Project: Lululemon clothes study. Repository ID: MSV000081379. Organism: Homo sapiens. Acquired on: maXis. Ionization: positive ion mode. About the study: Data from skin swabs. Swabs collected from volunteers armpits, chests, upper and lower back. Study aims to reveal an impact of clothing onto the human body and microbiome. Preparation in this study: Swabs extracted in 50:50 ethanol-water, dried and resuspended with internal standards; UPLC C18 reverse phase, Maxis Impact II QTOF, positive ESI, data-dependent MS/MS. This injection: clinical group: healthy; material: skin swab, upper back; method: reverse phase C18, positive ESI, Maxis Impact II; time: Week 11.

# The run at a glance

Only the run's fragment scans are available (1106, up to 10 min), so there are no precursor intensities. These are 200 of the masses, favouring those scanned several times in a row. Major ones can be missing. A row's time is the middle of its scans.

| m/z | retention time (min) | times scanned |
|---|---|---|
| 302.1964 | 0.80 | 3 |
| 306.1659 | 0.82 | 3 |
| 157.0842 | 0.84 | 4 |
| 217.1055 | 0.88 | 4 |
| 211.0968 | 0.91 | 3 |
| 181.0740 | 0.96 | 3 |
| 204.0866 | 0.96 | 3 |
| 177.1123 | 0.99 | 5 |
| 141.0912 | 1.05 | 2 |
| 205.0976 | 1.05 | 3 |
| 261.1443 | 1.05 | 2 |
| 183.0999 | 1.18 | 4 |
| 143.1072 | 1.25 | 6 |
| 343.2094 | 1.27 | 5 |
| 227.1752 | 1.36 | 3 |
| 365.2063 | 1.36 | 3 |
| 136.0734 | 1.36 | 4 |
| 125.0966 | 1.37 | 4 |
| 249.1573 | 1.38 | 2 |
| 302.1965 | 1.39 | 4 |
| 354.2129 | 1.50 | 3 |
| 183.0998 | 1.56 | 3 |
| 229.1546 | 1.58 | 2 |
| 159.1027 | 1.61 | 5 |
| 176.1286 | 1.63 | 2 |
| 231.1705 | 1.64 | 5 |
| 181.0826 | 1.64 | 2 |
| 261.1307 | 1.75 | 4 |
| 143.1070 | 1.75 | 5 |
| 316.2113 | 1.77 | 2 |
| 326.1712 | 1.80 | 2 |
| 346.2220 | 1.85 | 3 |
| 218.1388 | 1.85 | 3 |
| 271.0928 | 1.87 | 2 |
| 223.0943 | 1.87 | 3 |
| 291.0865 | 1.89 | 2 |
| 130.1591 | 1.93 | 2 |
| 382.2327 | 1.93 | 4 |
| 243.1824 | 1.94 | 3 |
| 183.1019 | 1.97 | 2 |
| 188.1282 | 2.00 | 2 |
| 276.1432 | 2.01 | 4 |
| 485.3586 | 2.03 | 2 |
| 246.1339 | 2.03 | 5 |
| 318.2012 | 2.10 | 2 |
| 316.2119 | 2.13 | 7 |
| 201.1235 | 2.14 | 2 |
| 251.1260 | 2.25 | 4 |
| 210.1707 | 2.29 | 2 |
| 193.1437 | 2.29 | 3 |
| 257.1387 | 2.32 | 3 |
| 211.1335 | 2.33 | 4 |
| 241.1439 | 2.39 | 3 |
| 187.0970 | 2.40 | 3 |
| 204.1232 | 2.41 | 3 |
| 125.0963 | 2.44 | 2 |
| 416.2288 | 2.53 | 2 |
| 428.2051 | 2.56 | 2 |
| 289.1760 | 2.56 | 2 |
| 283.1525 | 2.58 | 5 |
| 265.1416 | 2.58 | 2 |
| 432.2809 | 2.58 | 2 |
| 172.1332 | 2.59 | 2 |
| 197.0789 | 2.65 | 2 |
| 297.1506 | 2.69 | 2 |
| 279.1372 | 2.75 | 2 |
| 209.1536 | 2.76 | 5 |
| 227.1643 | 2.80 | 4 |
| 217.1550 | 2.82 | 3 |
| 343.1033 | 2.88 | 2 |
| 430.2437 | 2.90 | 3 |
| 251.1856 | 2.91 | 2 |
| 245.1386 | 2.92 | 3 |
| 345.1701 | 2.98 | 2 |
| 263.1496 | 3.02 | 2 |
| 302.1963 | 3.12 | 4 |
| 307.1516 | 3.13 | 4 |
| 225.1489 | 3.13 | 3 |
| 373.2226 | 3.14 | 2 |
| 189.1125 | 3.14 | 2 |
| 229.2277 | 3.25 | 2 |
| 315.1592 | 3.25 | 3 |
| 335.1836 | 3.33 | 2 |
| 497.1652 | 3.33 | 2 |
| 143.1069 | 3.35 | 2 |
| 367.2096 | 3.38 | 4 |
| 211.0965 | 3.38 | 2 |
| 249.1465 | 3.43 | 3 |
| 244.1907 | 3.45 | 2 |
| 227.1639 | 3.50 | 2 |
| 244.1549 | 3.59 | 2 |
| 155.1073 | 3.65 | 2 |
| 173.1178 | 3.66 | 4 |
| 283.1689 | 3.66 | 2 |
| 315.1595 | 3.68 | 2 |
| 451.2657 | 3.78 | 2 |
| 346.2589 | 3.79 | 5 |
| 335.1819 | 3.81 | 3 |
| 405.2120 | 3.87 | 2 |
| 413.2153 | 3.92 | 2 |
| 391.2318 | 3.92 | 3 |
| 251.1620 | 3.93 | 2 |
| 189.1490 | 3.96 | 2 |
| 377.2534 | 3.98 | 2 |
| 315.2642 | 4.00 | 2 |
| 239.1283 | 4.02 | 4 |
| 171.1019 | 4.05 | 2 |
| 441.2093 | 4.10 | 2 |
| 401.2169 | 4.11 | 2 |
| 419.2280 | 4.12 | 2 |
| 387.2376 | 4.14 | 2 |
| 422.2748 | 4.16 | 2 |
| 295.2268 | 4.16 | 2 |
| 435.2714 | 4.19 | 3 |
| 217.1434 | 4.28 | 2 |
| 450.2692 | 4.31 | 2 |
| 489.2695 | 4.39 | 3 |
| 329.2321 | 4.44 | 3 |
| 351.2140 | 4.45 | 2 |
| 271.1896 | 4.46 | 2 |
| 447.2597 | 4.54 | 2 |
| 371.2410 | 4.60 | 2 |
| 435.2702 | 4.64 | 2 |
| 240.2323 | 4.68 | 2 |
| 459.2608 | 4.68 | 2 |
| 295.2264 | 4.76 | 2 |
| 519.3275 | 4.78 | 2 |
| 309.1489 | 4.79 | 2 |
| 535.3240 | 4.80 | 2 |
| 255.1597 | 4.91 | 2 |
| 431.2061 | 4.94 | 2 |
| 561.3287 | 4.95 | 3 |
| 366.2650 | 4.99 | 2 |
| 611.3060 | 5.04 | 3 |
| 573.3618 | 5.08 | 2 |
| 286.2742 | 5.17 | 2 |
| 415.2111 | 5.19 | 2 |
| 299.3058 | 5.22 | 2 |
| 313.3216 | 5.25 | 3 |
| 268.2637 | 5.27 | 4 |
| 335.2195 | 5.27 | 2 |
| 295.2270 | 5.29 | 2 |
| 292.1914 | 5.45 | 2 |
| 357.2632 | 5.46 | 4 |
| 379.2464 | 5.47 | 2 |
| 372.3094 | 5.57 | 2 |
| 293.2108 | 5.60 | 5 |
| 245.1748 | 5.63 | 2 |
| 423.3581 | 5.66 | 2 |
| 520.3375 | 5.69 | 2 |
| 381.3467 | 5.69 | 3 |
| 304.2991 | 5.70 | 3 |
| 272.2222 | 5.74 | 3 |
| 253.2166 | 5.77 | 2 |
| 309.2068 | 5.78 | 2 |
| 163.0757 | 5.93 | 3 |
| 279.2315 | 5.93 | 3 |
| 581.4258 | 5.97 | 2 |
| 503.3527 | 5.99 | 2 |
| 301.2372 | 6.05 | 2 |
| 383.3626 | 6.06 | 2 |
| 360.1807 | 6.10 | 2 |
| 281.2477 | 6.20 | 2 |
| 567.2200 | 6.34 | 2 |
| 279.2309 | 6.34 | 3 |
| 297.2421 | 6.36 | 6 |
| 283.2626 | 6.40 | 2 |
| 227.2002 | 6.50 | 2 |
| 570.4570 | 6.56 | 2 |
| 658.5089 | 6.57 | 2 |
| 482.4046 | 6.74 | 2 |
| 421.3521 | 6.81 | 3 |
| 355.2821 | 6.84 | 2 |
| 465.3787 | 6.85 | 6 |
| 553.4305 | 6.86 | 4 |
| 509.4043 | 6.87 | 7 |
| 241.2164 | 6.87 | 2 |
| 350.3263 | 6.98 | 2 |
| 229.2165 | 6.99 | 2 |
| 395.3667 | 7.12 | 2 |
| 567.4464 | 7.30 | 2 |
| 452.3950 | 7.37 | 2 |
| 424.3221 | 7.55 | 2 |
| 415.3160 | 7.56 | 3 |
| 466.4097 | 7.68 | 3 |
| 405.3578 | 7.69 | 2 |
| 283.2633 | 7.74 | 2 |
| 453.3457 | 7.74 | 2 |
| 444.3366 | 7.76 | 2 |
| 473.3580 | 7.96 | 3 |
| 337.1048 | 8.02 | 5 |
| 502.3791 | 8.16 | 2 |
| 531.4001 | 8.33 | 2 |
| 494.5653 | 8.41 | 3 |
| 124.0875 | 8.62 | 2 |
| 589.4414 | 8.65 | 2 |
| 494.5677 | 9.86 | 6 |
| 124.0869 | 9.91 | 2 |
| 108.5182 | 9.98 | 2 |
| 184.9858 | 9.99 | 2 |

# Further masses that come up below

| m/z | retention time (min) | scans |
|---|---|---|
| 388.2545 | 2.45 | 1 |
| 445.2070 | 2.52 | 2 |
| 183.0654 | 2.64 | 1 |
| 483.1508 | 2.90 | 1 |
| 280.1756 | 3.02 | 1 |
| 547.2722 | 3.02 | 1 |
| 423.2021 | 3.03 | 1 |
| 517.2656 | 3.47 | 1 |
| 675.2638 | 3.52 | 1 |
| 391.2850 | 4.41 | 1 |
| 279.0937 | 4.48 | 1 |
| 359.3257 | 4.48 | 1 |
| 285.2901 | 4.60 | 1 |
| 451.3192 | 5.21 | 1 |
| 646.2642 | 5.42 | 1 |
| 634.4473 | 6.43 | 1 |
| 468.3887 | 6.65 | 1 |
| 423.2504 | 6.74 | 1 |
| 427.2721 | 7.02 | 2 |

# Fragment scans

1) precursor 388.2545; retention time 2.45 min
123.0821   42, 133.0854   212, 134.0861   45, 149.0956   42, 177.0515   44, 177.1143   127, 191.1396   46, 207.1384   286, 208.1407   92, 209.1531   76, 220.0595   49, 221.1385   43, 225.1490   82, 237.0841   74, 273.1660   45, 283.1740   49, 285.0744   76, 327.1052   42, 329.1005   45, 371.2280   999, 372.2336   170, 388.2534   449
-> [M+NH4]+ of C16H34O9, probably Octaethylene glycol, OCCOCCOCCOCCOCCOCCOCCOCCO. Estimated probability 0.79. Class: Organooxygen compounds.
Peaks: 123.0821 C8H11O+ | 133.0854 C6H13O3+ | 149.0956 C10H13O+ | 207.1384 C13H19O2+ | 209.1531 C13H21O2+ | 225.1490 C13H21O3+ | 283.1740 C12H27O7+ (C4H11NO2 lost) | 371.2280 C16H35O9+ (NH3 lost) | 388.2534 C16H38NO9+ precursor
Ranked candidates for C16H34O9 [M+NH4]+: Octaethylene glycol, OCCOCCOCCOCCOCCOCCOCCOCCO, p=0.79 | none of these, p=0.21

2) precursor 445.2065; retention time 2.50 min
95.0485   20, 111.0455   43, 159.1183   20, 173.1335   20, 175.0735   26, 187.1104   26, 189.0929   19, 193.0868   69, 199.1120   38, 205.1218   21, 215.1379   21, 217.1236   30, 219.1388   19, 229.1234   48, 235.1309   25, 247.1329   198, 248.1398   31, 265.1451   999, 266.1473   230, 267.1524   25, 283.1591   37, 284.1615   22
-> [M+H]+ of C21H32O10; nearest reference CC(C=CC1(O)C2(C)COC1(C)CC(OC1OC(CO)C(O)C(O)C1O)C2)=CC(=O)O, or a close isomer.
Peaks: 111.0455 C6H7O2+ | 187.1104 C13H15O+ | 193.0868 C11H13O3+ | 199.1120 C14H15O+ | 217.1236 C14H17O2+ | 229.1234 C15H17O2+ | 235.1309 C14H19O3+ | 247.1329 C15H19O3+ (C6H14O7 lost) | 265.1451 C15H21O4+ (C6H12O6 lost)

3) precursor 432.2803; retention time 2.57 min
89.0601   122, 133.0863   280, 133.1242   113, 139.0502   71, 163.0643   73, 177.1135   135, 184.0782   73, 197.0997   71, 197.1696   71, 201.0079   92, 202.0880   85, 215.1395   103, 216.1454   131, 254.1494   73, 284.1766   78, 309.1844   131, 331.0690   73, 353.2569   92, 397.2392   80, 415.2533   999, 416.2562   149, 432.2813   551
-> [M+NH4]+ of C18H38O10, probably Nonaethylene glycol, OCCOCCOCCOCCOCCOCCOCCOCCOCCO. Estimated probability 0.81. Class: Organooxygen compounds. A better scan would help confirm this.
Peaks: 89.0601 C4H9O2+ | 133.0863 C6H13O3+ | 133.1242 C7H17O2+ | 177.1135 C8H17O4+ | 197.0997 C7H17O6+ | 202.0880 C12H12NO2+ | 353.2569 C17H37O7+ (CH5NO3 lost) | 397.2392 C18H37O9+ (H2O + NH3 lost) | 415.2533 C18H39O10+ (NH3 lost) | 432.2813 C18H42NO10+ precursor
Ranked candidates for C18H38O10 [M+NH4]+: Nonaethylene glycol, OCCOCCOCCOCCOCCOCCOCCOCCOCCO, p=0.81 | none of these, p=0.19

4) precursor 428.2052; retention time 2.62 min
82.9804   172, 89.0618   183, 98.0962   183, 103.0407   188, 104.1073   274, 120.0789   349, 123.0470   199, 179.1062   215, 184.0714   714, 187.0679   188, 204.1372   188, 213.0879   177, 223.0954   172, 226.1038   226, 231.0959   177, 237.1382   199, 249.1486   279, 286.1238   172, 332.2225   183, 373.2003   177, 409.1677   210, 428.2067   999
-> A weak lead: LPC 9:1;O2, C17H34NO9P, [M+H]+. A better scan would help confirm this. Estimated probability 0.68.
Peaks: 98.0962 C6H12N+ | 103.0407 C4H7O3+ | 104.1073 C5H14NO+ | 179.1062 C11H15O2+ | 184.0714 C5H15NO4P+ | 204.1372 C13H18NO+ | 213.0879 C7H18O5P+ | 223.0954 C12H15O4+ | 249.1486 C15H21O3+ | 373.2003 C15H34O8P+ (C2HNO lost) | 428.2067 C17H35NO9P+ precursor

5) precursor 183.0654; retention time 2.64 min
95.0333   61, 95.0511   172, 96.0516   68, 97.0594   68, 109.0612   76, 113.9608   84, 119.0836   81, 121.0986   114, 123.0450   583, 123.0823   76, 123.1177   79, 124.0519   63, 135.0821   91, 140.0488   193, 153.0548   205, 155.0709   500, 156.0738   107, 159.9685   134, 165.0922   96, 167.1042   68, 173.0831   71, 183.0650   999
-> [M+H]+ of C9H10O4; a weak lead is Syringaldehyde, COc1cc(C=O)cc(OC)c1O or something close to it. Estimated probability 0.52.
Peaks: 95.0333 C2H7O4+ (C7H4 lost) | 95.0511 C6H7O+ (C3H4O3 lost) | 123.0450 C7H7O2+ (C2H4O2 lost) | 153.0548 C8H9O3+ (CH2O lost) | 155.0709 C8H11O3+ (CO lost) | 183.0650 C9H11O4+ precursor
Ranked candidates for C9H10O4 [M+H]+: Syringaldehyde, COc1cc(C=O)cc(OC)c1O, p=0.32 | 2,2-dimethoxycyclohepta-4,6-diene-1,3-dione, COC1(OC)C(=O)C=CC=CC1=O, p=0.07 | 2-hydroxy-4,6-dimethoxybenzaldehyde, COc1cc(O)c(C=O)c(OC)c1, p=0.07 | none of these, p=0.54

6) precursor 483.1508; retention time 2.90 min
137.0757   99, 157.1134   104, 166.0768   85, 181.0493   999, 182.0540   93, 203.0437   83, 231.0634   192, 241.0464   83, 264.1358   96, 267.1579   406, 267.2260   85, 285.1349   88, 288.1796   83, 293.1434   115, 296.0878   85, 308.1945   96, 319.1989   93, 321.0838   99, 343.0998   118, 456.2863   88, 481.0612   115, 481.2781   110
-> [M+H]+ of C22H26O12; a weak lead is 4-Hydroxy-2-methoxyphenol 1-O-(6-O-syringoyl)glucoside, COc1cc(O)ccc1OC1OC(COC(=O)c2cc(OC)c(O)c(OC)c2)C(O)C(O)C1O or something close to it. A better scan would help confirm this. Estimated probability 0.51.
Peaks: 181.0493 C9H9O4+ | 231.0634 C13H11O4+ | 267.1579 C15H23O4+ | 285.1349 C14H21O6+ (C8H6O6 lost) | 321.0838 C12H17O10+ (C10H10O2 lost) | 343.0998 C15H19O9+ (C7H8O3 lost)
Ranked candidates for C22H26O12 [M+H]+: 4-Hydroxy-2-methoxyphenol 1-O-(6-O-syringoyl)glucoside, COc1cc(O)ccc1OC1OC(COC(=O)c2cc(OC)c(O)c(OC)c2)C(O)C(O)C1O, p=0.19 | COc1cc(OC2OC(COC(=O)c3cc(OC)c(O)c(OC)c3)C(O)C(O)C2O)ccc1O, p=0.16 | none of these, p=0.65

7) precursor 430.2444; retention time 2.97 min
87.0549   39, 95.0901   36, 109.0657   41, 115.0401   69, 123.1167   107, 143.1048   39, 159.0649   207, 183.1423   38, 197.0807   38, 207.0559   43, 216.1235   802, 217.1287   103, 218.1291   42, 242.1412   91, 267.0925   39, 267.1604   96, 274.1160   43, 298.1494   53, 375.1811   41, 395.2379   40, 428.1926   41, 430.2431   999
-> [M+H]+ of C21H35NO8; best candidate, uncertain: COC(=O)CCC(=O)OCCN1C(C)(C)CC(OC(=O)CCC(=O)OC)CC1(C)C. Estimated probability 0.60. Class: Carboxylic acids and derivatives. A better scan would help confirm this.
Peaks: 109.0657 C7H9O+ | 115.0401 C5H7O3+ | 123.1167 C9H15+ | 159.0649 C7H11O4+ | 197.0807 C10H13O4+ | 216.1235 C10H18NO4+ | 242.1412 C12H20NO4+ (C9H16O4 lost) | 267.1604 C15H23O4+ (C6H13NO4 lost) | 298.1494 C11H24NO8+ (C10H12 lost) | 430.2431 C21H36NO8+ precursor
Ranked candidates for C21H35NO8 [M+H]+: COC(=O)CCC(=O)OCCN1C(C)(C)CC(OC(=O)CCC(=O)OC)CC1(C)C, p=0.60 | none of these, p=0.40

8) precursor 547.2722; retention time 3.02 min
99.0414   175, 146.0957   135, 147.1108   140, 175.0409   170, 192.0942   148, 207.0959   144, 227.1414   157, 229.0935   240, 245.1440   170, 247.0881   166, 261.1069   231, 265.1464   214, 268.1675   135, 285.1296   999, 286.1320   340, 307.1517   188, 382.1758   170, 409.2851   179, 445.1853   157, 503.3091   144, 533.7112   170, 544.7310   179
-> A weak lead: MG 9:1;O2, C12H22O6, [2M+Na]+. This ion alone may not settle the call. Estimated probability 0.51.
Peaks: 99.0414 C3H8NaO2+ | 175.0409 C10H7O3+ | 229.0935 C7H17O8+ | 265.1464 C15H21O4+ | 307.1517 C15H24NaO5+

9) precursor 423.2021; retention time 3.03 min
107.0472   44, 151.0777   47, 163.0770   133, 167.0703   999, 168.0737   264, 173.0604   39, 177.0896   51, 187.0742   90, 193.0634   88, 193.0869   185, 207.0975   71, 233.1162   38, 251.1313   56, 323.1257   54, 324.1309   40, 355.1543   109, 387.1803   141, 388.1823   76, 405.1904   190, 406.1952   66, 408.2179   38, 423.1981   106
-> [M+H]+ of C22H30O8; best candidate, uncertain: 5,5'-Dimethoxysecoisolariciresinol, COc1cc(CC(CO)C(CO)Cc2cc(OC)c(O)c(OC)c2)cc(OC)c1O. Estimated probability 0.54. Class: Dibenzylbutane lignans.
Peaks: 163.0770 C10H11O2+ | 167.0703 C9H11O3+ | 177.0896 C11H13O2+ | 187.0742 C12H11O2+ | 193.0634 C14H9O+ | 193.0869 C11H13O3+ | 323.1257 C20H19O4+ | 355.1543 C21H23O5+ | 387.1803 C22H27O6+ (2 H2O lost) | 405.1904 C22H29O7+ (H2O lost) | 423.1981 C22H31O8+ precursor
Ranked candidates for C22H30O8 [M+H]+: 5,5'-Dimethoxysecoisolariciresinol, COc1cc(CC(CO)C(CO)Cc2cc(OC)c(O)c(OC)c2)cc(OC)c1O, p=0.54 | none of these, p=0.46

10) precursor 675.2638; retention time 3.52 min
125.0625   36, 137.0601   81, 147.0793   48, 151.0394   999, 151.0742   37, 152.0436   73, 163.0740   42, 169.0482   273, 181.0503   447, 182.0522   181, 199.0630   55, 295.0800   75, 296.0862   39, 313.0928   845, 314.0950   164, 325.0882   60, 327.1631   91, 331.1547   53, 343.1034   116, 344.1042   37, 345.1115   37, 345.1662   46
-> [M+H]+ of C34H42O14; a weak lead is COc1cc(CC(CO)C(CO)Cc2ccc(OC3OC(COC(=O)c4ccc(O)c(OC)c4)C(O)C(O)C3O)c(OC)c2)ccc1O or something close to it. Estimated probability 0.57. Class: Lignan glycosides.
Peaks: 137.0601 C8H9O2+ | 147.0793 C10H11O+ | 151.0394 C8H7O3+ | 163.0740 C10H11O2+ | 169.0482 C8H9O4+ | 181.0503 C9H9O4+ | 295.0800 C14H15O7+ | 313.0928 C14H17O8+ | 331.1547 C19H23O5+ | 343.1034 C15H19O9+

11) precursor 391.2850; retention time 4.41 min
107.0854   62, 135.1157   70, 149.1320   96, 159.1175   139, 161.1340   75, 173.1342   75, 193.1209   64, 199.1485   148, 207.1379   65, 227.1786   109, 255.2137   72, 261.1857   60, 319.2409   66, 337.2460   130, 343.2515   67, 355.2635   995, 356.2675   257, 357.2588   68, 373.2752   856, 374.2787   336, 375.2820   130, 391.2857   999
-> [M+H-H2O]+ of C24H40O5; probably cholic acid, CC(CCC(=O)O)C1CCC2C3C(O)CC4CC(O)CCC4(C)C3CC(O)C12C or a near isomer. Estimated probability 0.73. Class: Steroids and steroid derivatives.
Peaks: 107.0854 C8H11+ | 135.1157 C10H15+ | 149.1320 C11H17+ | 159.1175 C12H15+ | 161.1340 C12H17+ | 173.1342 C13H17+ | 193.1209 C12H17O2+ (C12H22O2 lost) | 199.1485 C15H19+ (C9H20O4 lost) | 207.1379 C13H19O2+ (C11H20O2 lost) | 227.1786 C17H23+ (C7H16O4 lost) | 255.2137 C19H27+ (C5H12O4 lost) | 261.1857 C17H25O2+ (C7H14O2 lost) | 319.2409 C24H31+ | 355.2635 C24H35O2+ (2 H2O lost) | 373.2752 C24H37O3+ (H2O lost) | 391.2857 C24H39O4+ precursor
Ranked candidates: cholic acid, CC(CCC(=O)O)C1CCC2C3C(O)CC4CC(O)CCC4(C)C3CC(O)C12C as [M+H-H2O]+, p=0.35 | CC(CCC(=O)O)C1CCC2C3CCC4CC(O)CCC4(C)C34OC4CC12C as [M+H]+, p=0.04 | 3beta-Hydroxy-11-oxo-5beta-cholan-24-oic Acid, CC(CCC(=O)O)C1CCC2C3CCC4CC(O)CCC4(C)C3C(=O)CC12C as [M+H]+, p=0.04 | CC(CCC(=O)O)C1CCC2C3C(O)CC4CC(O)CCC4(C)C3C(O)CC12C as [M+H-H2O]+, p=0.04 | 3alpha,12alpha,15alpha-Trihydroxy-5beta-cholan-24-oic Acid, CC(CCC(=O)O)C1CC(O)C2C3CCC4CC(O)CCC4(C)C3CC(O)C12C as [M+H-H2O]+, p=0.04 | none of these, p=0.49

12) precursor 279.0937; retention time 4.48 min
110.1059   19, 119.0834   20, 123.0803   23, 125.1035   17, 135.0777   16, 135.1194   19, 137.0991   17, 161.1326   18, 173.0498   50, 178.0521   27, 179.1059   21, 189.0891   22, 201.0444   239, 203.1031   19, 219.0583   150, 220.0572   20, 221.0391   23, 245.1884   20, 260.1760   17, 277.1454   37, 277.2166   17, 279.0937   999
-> [M+H]+ of C18H15OP; best candidate, uncertain: Triphenylphosphine oxide, O=P(c1ccccc1)(c1ccccc1)c1ccccc1. Estimated probability 0.62. Class: Benzene and substituted derivatives.
Peaks: 201.0444 C12H10OP+ (C6H6 lost) | 279.0937 C18H16OP+ precursor
Ranked candidates for C18H15OP [M+H]+: Triphenylphosphine oxide, O=P(c1ccccc1)(c1ccccc1)c1ccccc1, p=0.62 | none of these, p=0.38

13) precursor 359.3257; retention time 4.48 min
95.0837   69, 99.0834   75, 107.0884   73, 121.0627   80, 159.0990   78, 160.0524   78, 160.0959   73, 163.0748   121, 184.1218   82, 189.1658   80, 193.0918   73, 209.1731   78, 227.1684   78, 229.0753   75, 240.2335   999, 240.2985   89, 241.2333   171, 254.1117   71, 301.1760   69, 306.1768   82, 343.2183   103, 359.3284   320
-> [M]+ of C20H43N2O3; a weak lead is CCCCCCCCCCCC(=O)NCCC[N+](C)(C)CC(O)CO or something close to it. Estimated probability 0.69. Class: Fatty Acyls. A better scan would help confirm this.
Peaks: 121.0627 C3H9N2O3+ | 160.0959 C7H14NO3+ (C13H29N lost) | 189.1658 C14H21+ | 240.2335 C15H30NO+ (C5H13NO2 lost) | 359.3284 C20H43N2O3+ precursor

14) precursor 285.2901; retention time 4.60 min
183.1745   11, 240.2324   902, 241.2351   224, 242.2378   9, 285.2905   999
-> [M+H]+ of C17H36N2O; probably N-[3-(Dimethylamino)propyl]dodecanamide, CCCCCCCCCCCC(=O)NCCCN(C)C or a near isomer. Estimated probability 0.90. Class: Fatty Acyls.
Peaks: 240.2324 C15H30NO+ (C2H7N lost) | 285.2905 C17H37N2O+ precursor

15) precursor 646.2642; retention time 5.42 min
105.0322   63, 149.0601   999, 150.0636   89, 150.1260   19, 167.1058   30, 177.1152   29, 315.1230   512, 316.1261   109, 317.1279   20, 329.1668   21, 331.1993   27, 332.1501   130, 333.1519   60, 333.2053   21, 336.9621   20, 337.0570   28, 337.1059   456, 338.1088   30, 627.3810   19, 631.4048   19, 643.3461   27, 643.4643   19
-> [2M+NH4]+ of C18H18O5, probably Diethylene glycol dibenzoate, O=C(OCCOCCOC(=O)c1ccccc1)c1ccccc1. Estimated probability 0.78. Class: Benzene and substituted derivatives. This ion alone may not settle the call.
Peaks: 105.0322 C7H5O+ benzoyl | 149.0601 C9H9O2+ | 315.1230 C18H19O5+ | 332.1501 C18H22NO5+ | 337.1059 C20H17O5+

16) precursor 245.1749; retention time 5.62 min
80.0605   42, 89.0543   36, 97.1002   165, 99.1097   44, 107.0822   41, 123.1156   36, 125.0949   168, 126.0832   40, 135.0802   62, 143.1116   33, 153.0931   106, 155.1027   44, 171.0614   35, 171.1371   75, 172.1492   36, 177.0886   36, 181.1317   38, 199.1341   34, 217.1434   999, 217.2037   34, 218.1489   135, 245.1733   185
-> [M+H]+ of C13H24O4; probably Diethyl azelate, CCOC(=O)CCCCCCCC(=O)OCC or a near isomer. Estimated probability 0.74. Class: Fatty Acyls.
Peaks: 97.1002 C7H13+ (C6H12O4 lost) | 125.0949 C8H13O+ (C5H12O3 lost) | 171.1371 C10H19O2+ (C3H6O2 lost) | 217.1434 C11H21O4+ (C2H4 lost) | 245.1733 C13H25O4+ precursor
Ranked candidates for C13H24O4 [M+H]+: Diethyl azelate, CCOC(=O)CCCCCCCC(=O)OCC, p=0.43 | diethyl 2-methyloctanedioate, CCOC(=O)CCCCCC(C)C(=O)OCC, p=0.07 | diethyl 3-butan-2-ylpentanedioate, CCOC(=O)CC(CC(=O)OCC)C(C)CC, p=0.06 | none of these, p=0.44

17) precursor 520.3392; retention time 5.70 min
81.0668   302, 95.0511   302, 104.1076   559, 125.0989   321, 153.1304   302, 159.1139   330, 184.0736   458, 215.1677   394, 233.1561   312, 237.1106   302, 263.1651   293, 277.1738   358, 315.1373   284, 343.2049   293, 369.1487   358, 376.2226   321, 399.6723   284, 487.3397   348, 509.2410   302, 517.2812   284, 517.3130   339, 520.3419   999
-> [M+H]+ of LPC 18:2, C26H50NO7P (rule-based lipid annotation).
Peaks: 104.1076 C5H14NO+ | 233.1561 C15H21O2+ | 237.1106 C13H17O4+ | 263.1651 C16H23O3+ | 343.2049 C18H32O4P+ (C8H19NO3 lost) | 376.2226 C18H35NO5P+ (C8H16O2 lost) | 520.3419 C26H51NO7P+ precursor

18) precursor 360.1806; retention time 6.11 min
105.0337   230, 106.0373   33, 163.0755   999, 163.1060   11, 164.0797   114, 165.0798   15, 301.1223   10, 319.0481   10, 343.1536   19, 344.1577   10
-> [M+NH4]+ of C20H22O5; best candidate, uncertain: Di(propylene glycol) dibenzoate, CC(COCC(C)OC(=O)c1ccccc1)OC(=O)c1ccccc1. Estimated probability 0.63. Class: Benzene and substituted derivatives.
Peaks: 105.0337 C7H5O+ | 163.0755 C10H11O2+ (C10H15NO3 lost)
Ranked candidates for C20H22O5 [M+NH4]+: Di(propylene glycol) dibenzoate, CC(COCC(C)OC(=O)c1ccccc1)OC(=O)c1ccccc1, p=0.63 | 2-(2-benzoyloxypropoxy)propyl benzoate, CC(COC(=O)c1ccccc1)OCC(C)OC(=O)c1ccccc1, p=0.14 | 2-(1-benzoyloxypropan-2-yloxy)propyl benzoate, CC(COC(=O)c1ccccc1)OC(C)COC(=O)c1ccccc1, p=0.06 | 3-(3-benzoyloxypropoxy)propyl benzoate, O=C(OCCCOCCCOC(=O)c1ccccc1)c1ccccc1, p=0.04 | none of these, p=0.13

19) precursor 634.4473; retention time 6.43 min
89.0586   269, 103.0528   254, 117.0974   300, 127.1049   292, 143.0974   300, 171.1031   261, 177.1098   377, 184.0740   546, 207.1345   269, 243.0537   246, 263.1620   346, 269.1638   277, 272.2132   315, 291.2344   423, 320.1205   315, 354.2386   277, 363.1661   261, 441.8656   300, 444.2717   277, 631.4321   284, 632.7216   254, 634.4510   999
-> Fragments are those of a phosphatidylcholine. Mass fits PC 25:1, C33H64NO8P, as [M+H]+.
Peaks: 103.0528 C8H7+ | 171.1031 C9H15O3+ | 263.1620 C16H23O3+ | 291.2344 C19H31O2+ | 354.2386 C16H37NO5P+ | 444.2717 C19H43NO8P+ (C14H22 lost) | 634.4510 C33H65NO8P+ precursor

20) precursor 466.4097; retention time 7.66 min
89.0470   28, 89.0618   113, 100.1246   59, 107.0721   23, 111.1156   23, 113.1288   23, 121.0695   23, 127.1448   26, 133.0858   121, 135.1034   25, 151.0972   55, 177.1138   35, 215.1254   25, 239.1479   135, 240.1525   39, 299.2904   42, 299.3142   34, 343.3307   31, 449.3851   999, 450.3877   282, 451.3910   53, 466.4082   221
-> [M+NH4]+ of C25H52O6; a weak lead is CCCCCCCCCCCCCCCOCCOCCOCCOCCOCCO or something close to it. Estimated probability 0.55. Class: Organooxygen compounds.
Peaks: 151.0972 C6H15O4+ | 239.1479 C10H23O6+ | 449.3851 C25H53O6+ (NH3 lost) | 466.4082 C25H56NO6+ precursor

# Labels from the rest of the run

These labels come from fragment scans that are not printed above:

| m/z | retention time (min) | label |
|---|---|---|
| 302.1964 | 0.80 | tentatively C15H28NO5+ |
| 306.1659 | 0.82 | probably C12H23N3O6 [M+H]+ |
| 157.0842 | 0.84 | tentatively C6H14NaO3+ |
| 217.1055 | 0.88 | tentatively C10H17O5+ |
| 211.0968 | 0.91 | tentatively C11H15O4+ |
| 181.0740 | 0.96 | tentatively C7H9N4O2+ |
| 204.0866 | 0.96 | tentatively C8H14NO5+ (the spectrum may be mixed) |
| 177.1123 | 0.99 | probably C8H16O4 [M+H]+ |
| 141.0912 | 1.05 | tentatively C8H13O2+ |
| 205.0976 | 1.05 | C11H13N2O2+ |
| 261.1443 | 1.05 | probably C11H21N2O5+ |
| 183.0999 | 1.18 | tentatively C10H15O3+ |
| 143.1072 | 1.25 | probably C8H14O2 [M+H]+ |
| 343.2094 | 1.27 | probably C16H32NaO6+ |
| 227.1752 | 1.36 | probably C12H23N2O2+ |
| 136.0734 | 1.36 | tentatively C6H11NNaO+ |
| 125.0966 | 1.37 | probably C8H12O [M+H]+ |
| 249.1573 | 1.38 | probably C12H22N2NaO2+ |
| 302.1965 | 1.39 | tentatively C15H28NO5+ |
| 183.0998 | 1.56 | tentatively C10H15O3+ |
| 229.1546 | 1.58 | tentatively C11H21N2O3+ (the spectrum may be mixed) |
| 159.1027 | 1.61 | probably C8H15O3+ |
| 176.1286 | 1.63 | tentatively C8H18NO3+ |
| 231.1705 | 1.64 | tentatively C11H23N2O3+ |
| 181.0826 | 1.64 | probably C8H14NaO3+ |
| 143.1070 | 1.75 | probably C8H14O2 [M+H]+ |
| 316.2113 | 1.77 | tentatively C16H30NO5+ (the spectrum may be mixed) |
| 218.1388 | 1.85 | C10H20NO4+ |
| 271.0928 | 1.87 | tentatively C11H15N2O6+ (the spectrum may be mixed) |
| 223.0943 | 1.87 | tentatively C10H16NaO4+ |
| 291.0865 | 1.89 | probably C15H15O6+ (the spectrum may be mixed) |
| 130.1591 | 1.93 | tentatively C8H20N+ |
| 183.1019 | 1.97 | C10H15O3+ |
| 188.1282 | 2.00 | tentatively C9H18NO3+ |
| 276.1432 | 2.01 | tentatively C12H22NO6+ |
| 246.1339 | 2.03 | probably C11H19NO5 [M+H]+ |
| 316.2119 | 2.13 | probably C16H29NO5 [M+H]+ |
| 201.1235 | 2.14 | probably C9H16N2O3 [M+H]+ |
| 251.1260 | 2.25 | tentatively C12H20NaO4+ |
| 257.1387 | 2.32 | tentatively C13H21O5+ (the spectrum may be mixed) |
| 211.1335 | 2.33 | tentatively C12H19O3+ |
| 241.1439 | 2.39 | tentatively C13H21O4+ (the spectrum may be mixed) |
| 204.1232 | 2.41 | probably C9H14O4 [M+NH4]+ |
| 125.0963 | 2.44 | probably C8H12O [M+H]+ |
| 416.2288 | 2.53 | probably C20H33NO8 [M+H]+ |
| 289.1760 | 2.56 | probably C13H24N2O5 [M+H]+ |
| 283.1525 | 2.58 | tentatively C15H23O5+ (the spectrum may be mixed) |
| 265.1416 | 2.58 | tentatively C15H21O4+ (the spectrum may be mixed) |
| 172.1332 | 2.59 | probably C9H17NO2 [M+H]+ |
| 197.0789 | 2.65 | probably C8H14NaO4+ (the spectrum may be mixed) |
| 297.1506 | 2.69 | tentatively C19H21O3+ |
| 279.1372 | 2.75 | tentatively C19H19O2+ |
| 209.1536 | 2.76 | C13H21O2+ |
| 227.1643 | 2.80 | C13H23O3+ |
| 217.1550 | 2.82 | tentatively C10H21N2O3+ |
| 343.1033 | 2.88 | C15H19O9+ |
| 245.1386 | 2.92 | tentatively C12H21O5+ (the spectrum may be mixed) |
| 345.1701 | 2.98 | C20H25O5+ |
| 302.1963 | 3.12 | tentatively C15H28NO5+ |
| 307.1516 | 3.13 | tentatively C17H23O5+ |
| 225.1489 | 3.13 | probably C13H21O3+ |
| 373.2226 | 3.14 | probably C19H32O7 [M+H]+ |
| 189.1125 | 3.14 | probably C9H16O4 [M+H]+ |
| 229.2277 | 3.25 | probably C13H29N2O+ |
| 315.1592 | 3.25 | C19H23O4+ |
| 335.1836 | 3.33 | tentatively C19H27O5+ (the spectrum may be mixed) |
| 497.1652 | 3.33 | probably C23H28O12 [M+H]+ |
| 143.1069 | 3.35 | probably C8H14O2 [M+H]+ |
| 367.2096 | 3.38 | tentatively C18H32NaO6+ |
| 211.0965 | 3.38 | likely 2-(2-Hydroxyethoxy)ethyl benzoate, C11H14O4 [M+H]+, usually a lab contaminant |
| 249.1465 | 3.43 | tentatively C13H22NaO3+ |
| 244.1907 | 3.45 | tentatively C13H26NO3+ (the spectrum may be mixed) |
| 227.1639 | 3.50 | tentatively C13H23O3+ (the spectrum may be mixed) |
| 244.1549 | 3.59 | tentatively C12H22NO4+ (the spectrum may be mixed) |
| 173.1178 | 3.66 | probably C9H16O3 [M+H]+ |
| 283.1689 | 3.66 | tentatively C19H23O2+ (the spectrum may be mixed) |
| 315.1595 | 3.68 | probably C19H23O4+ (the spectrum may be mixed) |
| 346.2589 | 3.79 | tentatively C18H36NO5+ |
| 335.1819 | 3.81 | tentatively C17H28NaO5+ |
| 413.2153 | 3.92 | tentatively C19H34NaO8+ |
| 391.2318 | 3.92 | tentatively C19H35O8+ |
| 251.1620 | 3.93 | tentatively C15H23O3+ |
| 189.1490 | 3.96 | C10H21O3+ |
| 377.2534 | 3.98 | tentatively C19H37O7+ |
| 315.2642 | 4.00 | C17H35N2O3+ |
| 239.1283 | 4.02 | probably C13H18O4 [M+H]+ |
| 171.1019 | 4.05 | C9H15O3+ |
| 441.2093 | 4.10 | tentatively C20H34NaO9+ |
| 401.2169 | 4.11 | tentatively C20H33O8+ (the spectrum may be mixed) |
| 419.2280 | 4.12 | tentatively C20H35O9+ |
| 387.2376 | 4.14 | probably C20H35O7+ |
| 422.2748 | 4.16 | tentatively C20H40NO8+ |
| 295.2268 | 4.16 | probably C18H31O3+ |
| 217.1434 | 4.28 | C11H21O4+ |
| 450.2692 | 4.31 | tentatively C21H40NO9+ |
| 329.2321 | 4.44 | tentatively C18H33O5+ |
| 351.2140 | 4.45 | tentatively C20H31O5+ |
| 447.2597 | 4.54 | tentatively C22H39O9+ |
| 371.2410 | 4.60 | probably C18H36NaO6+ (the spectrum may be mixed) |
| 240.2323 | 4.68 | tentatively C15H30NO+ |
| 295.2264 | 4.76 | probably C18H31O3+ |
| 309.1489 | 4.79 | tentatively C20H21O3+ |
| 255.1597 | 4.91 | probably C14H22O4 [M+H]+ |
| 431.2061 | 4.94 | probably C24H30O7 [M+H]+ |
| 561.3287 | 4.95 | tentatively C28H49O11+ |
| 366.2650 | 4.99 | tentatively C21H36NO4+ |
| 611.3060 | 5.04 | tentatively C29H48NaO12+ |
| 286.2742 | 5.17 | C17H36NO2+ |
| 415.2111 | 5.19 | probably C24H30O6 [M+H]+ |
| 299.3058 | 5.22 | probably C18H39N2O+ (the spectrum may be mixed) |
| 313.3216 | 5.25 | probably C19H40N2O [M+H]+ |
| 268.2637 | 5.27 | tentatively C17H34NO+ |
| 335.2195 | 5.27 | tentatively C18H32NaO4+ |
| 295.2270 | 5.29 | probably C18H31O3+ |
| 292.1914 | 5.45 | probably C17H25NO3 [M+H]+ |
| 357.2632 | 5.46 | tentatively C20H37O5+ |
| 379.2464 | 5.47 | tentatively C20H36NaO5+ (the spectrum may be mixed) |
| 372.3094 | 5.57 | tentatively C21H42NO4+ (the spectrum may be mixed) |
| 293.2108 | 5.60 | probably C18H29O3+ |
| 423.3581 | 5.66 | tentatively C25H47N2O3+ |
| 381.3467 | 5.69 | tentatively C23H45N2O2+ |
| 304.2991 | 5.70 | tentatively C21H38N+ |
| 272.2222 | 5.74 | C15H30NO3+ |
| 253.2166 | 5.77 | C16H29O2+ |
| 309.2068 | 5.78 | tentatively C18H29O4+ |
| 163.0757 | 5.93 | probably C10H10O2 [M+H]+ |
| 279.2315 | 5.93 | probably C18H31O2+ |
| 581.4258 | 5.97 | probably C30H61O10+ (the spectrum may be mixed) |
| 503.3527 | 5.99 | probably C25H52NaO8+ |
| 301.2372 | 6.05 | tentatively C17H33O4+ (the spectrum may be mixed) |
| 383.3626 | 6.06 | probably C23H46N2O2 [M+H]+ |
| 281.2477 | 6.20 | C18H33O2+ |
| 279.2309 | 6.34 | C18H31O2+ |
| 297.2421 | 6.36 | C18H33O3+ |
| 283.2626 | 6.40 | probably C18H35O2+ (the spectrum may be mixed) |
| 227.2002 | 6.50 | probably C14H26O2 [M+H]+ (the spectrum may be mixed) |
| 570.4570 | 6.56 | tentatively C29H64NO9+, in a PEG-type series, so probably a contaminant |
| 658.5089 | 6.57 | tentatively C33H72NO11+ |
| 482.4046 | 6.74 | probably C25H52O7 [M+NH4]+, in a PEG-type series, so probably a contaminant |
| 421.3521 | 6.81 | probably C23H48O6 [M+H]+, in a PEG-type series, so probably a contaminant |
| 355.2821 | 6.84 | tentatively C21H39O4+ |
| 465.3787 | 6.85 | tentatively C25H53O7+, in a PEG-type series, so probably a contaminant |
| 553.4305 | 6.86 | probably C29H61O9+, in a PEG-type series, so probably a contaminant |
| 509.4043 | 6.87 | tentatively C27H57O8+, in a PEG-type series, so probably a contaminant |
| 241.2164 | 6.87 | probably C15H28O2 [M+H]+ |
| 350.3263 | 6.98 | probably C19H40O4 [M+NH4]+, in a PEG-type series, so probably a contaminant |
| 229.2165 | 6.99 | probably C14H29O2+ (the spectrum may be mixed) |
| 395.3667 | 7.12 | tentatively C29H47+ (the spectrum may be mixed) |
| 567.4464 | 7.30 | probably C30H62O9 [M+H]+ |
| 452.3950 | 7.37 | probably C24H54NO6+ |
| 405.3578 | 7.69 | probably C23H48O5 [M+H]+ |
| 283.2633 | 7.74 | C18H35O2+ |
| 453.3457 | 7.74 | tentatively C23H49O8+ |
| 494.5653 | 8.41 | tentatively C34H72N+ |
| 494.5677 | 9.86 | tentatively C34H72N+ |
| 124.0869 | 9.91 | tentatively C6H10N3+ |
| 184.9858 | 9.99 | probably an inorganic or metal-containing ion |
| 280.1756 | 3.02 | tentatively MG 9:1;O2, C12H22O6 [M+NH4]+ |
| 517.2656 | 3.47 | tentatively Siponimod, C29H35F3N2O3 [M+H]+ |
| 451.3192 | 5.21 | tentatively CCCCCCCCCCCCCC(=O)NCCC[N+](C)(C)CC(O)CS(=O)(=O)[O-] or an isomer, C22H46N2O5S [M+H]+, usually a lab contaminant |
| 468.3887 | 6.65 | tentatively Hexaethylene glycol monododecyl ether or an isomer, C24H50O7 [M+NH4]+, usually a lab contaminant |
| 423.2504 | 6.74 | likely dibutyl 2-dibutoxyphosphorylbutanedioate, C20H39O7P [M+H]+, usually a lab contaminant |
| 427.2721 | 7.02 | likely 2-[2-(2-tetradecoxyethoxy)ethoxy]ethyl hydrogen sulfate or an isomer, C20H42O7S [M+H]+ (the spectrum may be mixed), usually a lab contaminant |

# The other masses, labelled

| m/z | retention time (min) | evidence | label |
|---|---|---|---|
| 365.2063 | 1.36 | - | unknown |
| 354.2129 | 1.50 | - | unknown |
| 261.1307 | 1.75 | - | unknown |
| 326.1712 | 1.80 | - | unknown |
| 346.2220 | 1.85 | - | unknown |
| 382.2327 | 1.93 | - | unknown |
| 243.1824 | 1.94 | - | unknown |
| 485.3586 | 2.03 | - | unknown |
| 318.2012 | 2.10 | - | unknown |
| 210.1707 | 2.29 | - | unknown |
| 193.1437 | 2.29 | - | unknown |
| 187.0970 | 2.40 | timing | probably [M+H]+ of the molecule that gives 204.1232 (C9H14O4) |
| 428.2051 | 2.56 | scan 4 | tentatively LPC 9:1;O2, C17H34NO9P [M+H]+ |
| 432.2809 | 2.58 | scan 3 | likely Nonaethylene glycol, C18H38O10 [M+NH4]+, usually a lab contaminant |
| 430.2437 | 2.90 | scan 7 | tentatively COC(=O)CCC(=O)OCCN1C(C)(C)CC(OC(=O)CCC(=O)OC)CC1(C)C, C21H35NO8 [M+H]+, usually a lab contaminant |
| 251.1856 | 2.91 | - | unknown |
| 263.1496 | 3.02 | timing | probably [M+H]+ of the molecule that gives 280.1756 (tentatively MG 9:1;O2) |
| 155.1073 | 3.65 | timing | probably [M+H-H2O]+ of the molecule that gives 173.1178 (C9H16O3) |
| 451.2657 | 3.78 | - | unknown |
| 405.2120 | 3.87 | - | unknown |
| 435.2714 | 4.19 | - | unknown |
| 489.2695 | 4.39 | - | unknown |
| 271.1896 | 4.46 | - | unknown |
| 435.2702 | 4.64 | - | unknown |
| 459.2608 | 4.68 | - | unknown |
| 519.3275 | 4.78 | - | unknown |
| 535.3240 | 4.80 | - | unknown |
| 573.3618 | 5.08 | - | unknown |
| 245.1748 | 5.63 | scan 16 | likely Diethyl azelate or an isomer, C13H24O4 [M+H]+, usually a lab contaminant |
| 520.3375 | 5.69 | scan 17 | LPC 18:2, C26H50NO7P [M+H]+ |
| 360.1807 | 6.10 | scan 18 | tentatively Di(propylene glycol) dibenzoate, C20H22O5 [M+NH4]+, usually a lab contaminant |
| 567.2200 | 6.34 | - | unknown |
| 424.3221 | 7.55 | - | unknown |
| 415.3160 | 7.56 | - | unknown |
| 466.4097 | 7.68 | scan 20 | tentatively CCCCCCCCCCCCCCCOCCOCCOCCOCCOCCO or an isomer, C25H52O6 [M+NH4]+, usually a lab contaminant |
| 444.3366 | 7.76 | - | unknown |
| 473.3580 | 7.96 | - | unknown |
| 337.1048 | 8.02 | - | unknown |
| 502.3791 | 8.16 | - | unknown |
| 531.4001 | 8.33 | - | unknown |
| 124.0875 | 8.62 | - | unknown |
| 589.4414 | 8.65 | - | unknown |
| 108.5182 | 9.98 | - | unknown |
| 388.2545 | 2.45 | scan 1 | likely Octaethylene glycol, C16H34O9 [M+NH4]+, usually a lab contaminant |
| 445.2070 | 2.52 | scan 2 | tentatively CC(C=CC1(O)C2(C)COC1(C)CC(OC1OC(CO)C(O)C(O)C1O)C2)=CC(=O)O or an isomer, C21H32O10 [M+H]+ |
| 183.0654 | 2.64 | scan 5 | tentatively Syringaldehyde or an isomer, C9H10O4 [M+H]+ |
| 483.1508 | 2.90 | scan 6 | tentatively 4-Hydroxy-2-methoxyphenol 1-O-(6-O-syringoyl)glucoside or an isomer, C22H26O12 [M+H]+ |
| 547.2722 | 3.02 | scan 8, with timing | probably [2M+Na]+ of the molecule that gives 280.1756 (tentatively MG 9:1;O2) |
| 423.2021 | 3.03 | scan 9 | tentatively 5,5'-Dimethoxysecoisolariciresinol, C22H30O8 [M+H]+ |
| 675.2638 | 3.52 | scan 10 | tentatively COc1cc(CC(CO)C(CO)Cc2ccc(OC3OC(COC(=O)c4ccc(O)c(OC)c4)C(O)C(O)C3O)c(OC)c2)ccc1O or an isomer, C34H42O14 [M+H]+ |
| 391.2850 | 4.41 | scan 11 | likely cholic acid or an isomer, C24H40O5 [M+H-H2O]+ |
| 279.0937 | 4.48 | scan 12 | tentatively Triphenylphosphine oxide, C18H15OP [M+H]+, usually a lab contaminant |
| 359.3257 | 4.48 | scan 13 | tentatively CCCCCCCCCCCC(=O)NCCC[N+](C)(C)CC(O)CO or an isomer, C20H43N2O3 [M]+, usually a lab contaminant |
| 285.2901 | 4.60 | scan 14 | likely N-[3-(Dimethylamino)propyl]dodecanamide or an isomer, C17H36N2O [M+H]+, usually a lab contaminant |
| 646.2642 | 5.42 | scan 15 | likely Diethylene glycol dibenzoate, C18H18O5 [2M+NH4]+, usually a lab contaminant |
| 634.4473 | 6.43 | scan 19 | PC 25:1, C33H64NO8P [M+H]+ |

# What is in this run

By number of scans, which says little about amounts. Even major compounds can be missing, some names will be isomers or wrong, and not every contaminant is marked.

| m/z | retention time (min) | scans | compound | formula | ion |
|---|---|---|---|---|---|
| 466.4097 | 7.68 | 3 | tentatively CCCCCCCCCCCCCCCOCCOCCOCCOCCOCCO or an isomer, usually a lab contaminant | C25H52O6 | [M+NH4]+ |
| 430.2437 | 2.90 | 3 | tentatively COC(=O)CCC(=O)OCCN1C(C)(C)CC(OC(=O)CCC(=O)OC)CC1(C)C, usually a lab contaminant | C21H35NO8 | [M+H]+ |
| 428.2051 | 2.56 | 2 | tentatively LPC 9:1;O2 | C17H34NO9P | [M+H]+ |
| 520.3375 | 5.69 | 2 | LPC 18:2 | C26H50NO7P | [M+H]+ |
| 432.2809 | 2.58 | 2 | likely Nonaethylene glycol, usually a lab contaminant | C18H38O10 | [M+NH4]+ |
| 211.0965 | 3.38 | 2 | likely 2-(2-Hydroxyethoxy)ethyl benzoate, usually a lab contaminant | C11H14O4 | [M+H]+ |
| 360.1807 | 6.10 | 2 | tentatively Di(propylene glycol) dibenzoate, usually a lab contaminant | C20H22O5 | [M+NH4]+ |
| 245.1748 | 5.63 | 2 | likely Diethyl azelate or an isomer, usually a lab contaminant | C13H24O4 | [M+H]+ |
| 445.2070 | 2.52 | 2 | tentatively CC(C=CC1(O)C2(C)COC1(C)CC(OC1OC(CO)C(O)C(O)C1O)C2)=CC(=O)O or an isomer | C21H32O10 | [M+H]+ |
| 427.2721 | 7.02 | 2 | likely 2-[2-(2-tetradecoxyethoxy)ethoxy]ethyl hydrogen sulfate or an isomer (the spectrum may be mixed), usually a lab contaminant | C20H42O7S | [M+H]+ |
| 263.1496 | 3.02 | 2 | tentatively MG 9:1;O2 | C12H22O6 | probably [M+H]+ |
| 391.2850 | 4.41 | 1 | likely cholic acid or an isomer | C24H40O5 | [M+H-H2O]+ |
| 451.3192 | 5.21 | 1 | tentatively CCCCCCCCCCCCCC(=O)NCCC[N+](C)(C)CC(O)CS(=O)(=O)[O-] or an isomer, usually a lab contaminant | C22H46N2O5S | [M+H]+ |
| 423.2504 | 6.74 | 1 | likely dibutyl 2-dibutoxyphosphorylbutanedioate, usually a lab contaminant | C20H39O7P | [M+H]+ |
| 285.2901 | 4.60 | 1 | likely N-[3-(Dimethylamino)propyl]dodecanamide or an isomer, usually a lab contaminant | C17H36N2O | [M+H]+ |
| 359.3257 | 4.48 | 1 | tentatively CCCCCCCCCCCC(=O)NCCC[N+](C)(C)CC(O)CO or an isomer, usually a lab contaminant | C20H43N2O3 | [M]+ |
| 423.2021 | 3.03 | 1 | tentatively 5,5'-Dimethoxysecoisolariciresinol | C22H30O8 | [M+H]+ |
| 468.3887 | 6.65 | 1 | tentatively Hexaethylene glycol monododecyl ether or an isomer, usually a lab contaminant | C24H50O7 | [M+NH4]+ |
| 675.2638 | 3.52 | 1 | tentatively COc1cc(CC(CO)C(CO)Cc2ccc(OC3OC(COC(=O)c4ccc(O)c(OC)c4)C(O)C(O)C3O)c(OC)c2)ccc1O or an isomer | C34H42O14 | [M+H]+ |
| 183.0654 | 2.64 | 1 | tentatively Syringaldehyde or an isomer | C9H10O4 | [M+H]+ |
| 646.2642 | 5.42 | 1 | likely Diethylene glycol dibenzoate, usually a lab contaminant | C18H18O5 | [2M+NH4]+ |
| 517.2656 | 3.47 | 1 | tentatively Siponimod | C29H35F3N2O3 | [M+H]+ |
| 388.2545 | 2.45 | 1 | likely Octaethylene glycol, usually a lab contaminant | C16H34O9 | [M+NH4]+ |
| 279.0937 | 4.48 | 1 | tentatively Triphenylphosphine oxide, usually a lab contaminant | C18H15OP | [M+H]+ |
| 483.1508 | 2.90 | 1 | tentatively 4-Hydroxy-2-methoxyphenol 1-O-(6-O-syringoyl)glucoside or an isomer | C22H26O12 | [M+H]+ |
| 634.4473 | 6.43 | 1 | PC 25:1 | C33H64NO8P | [M+H]+ |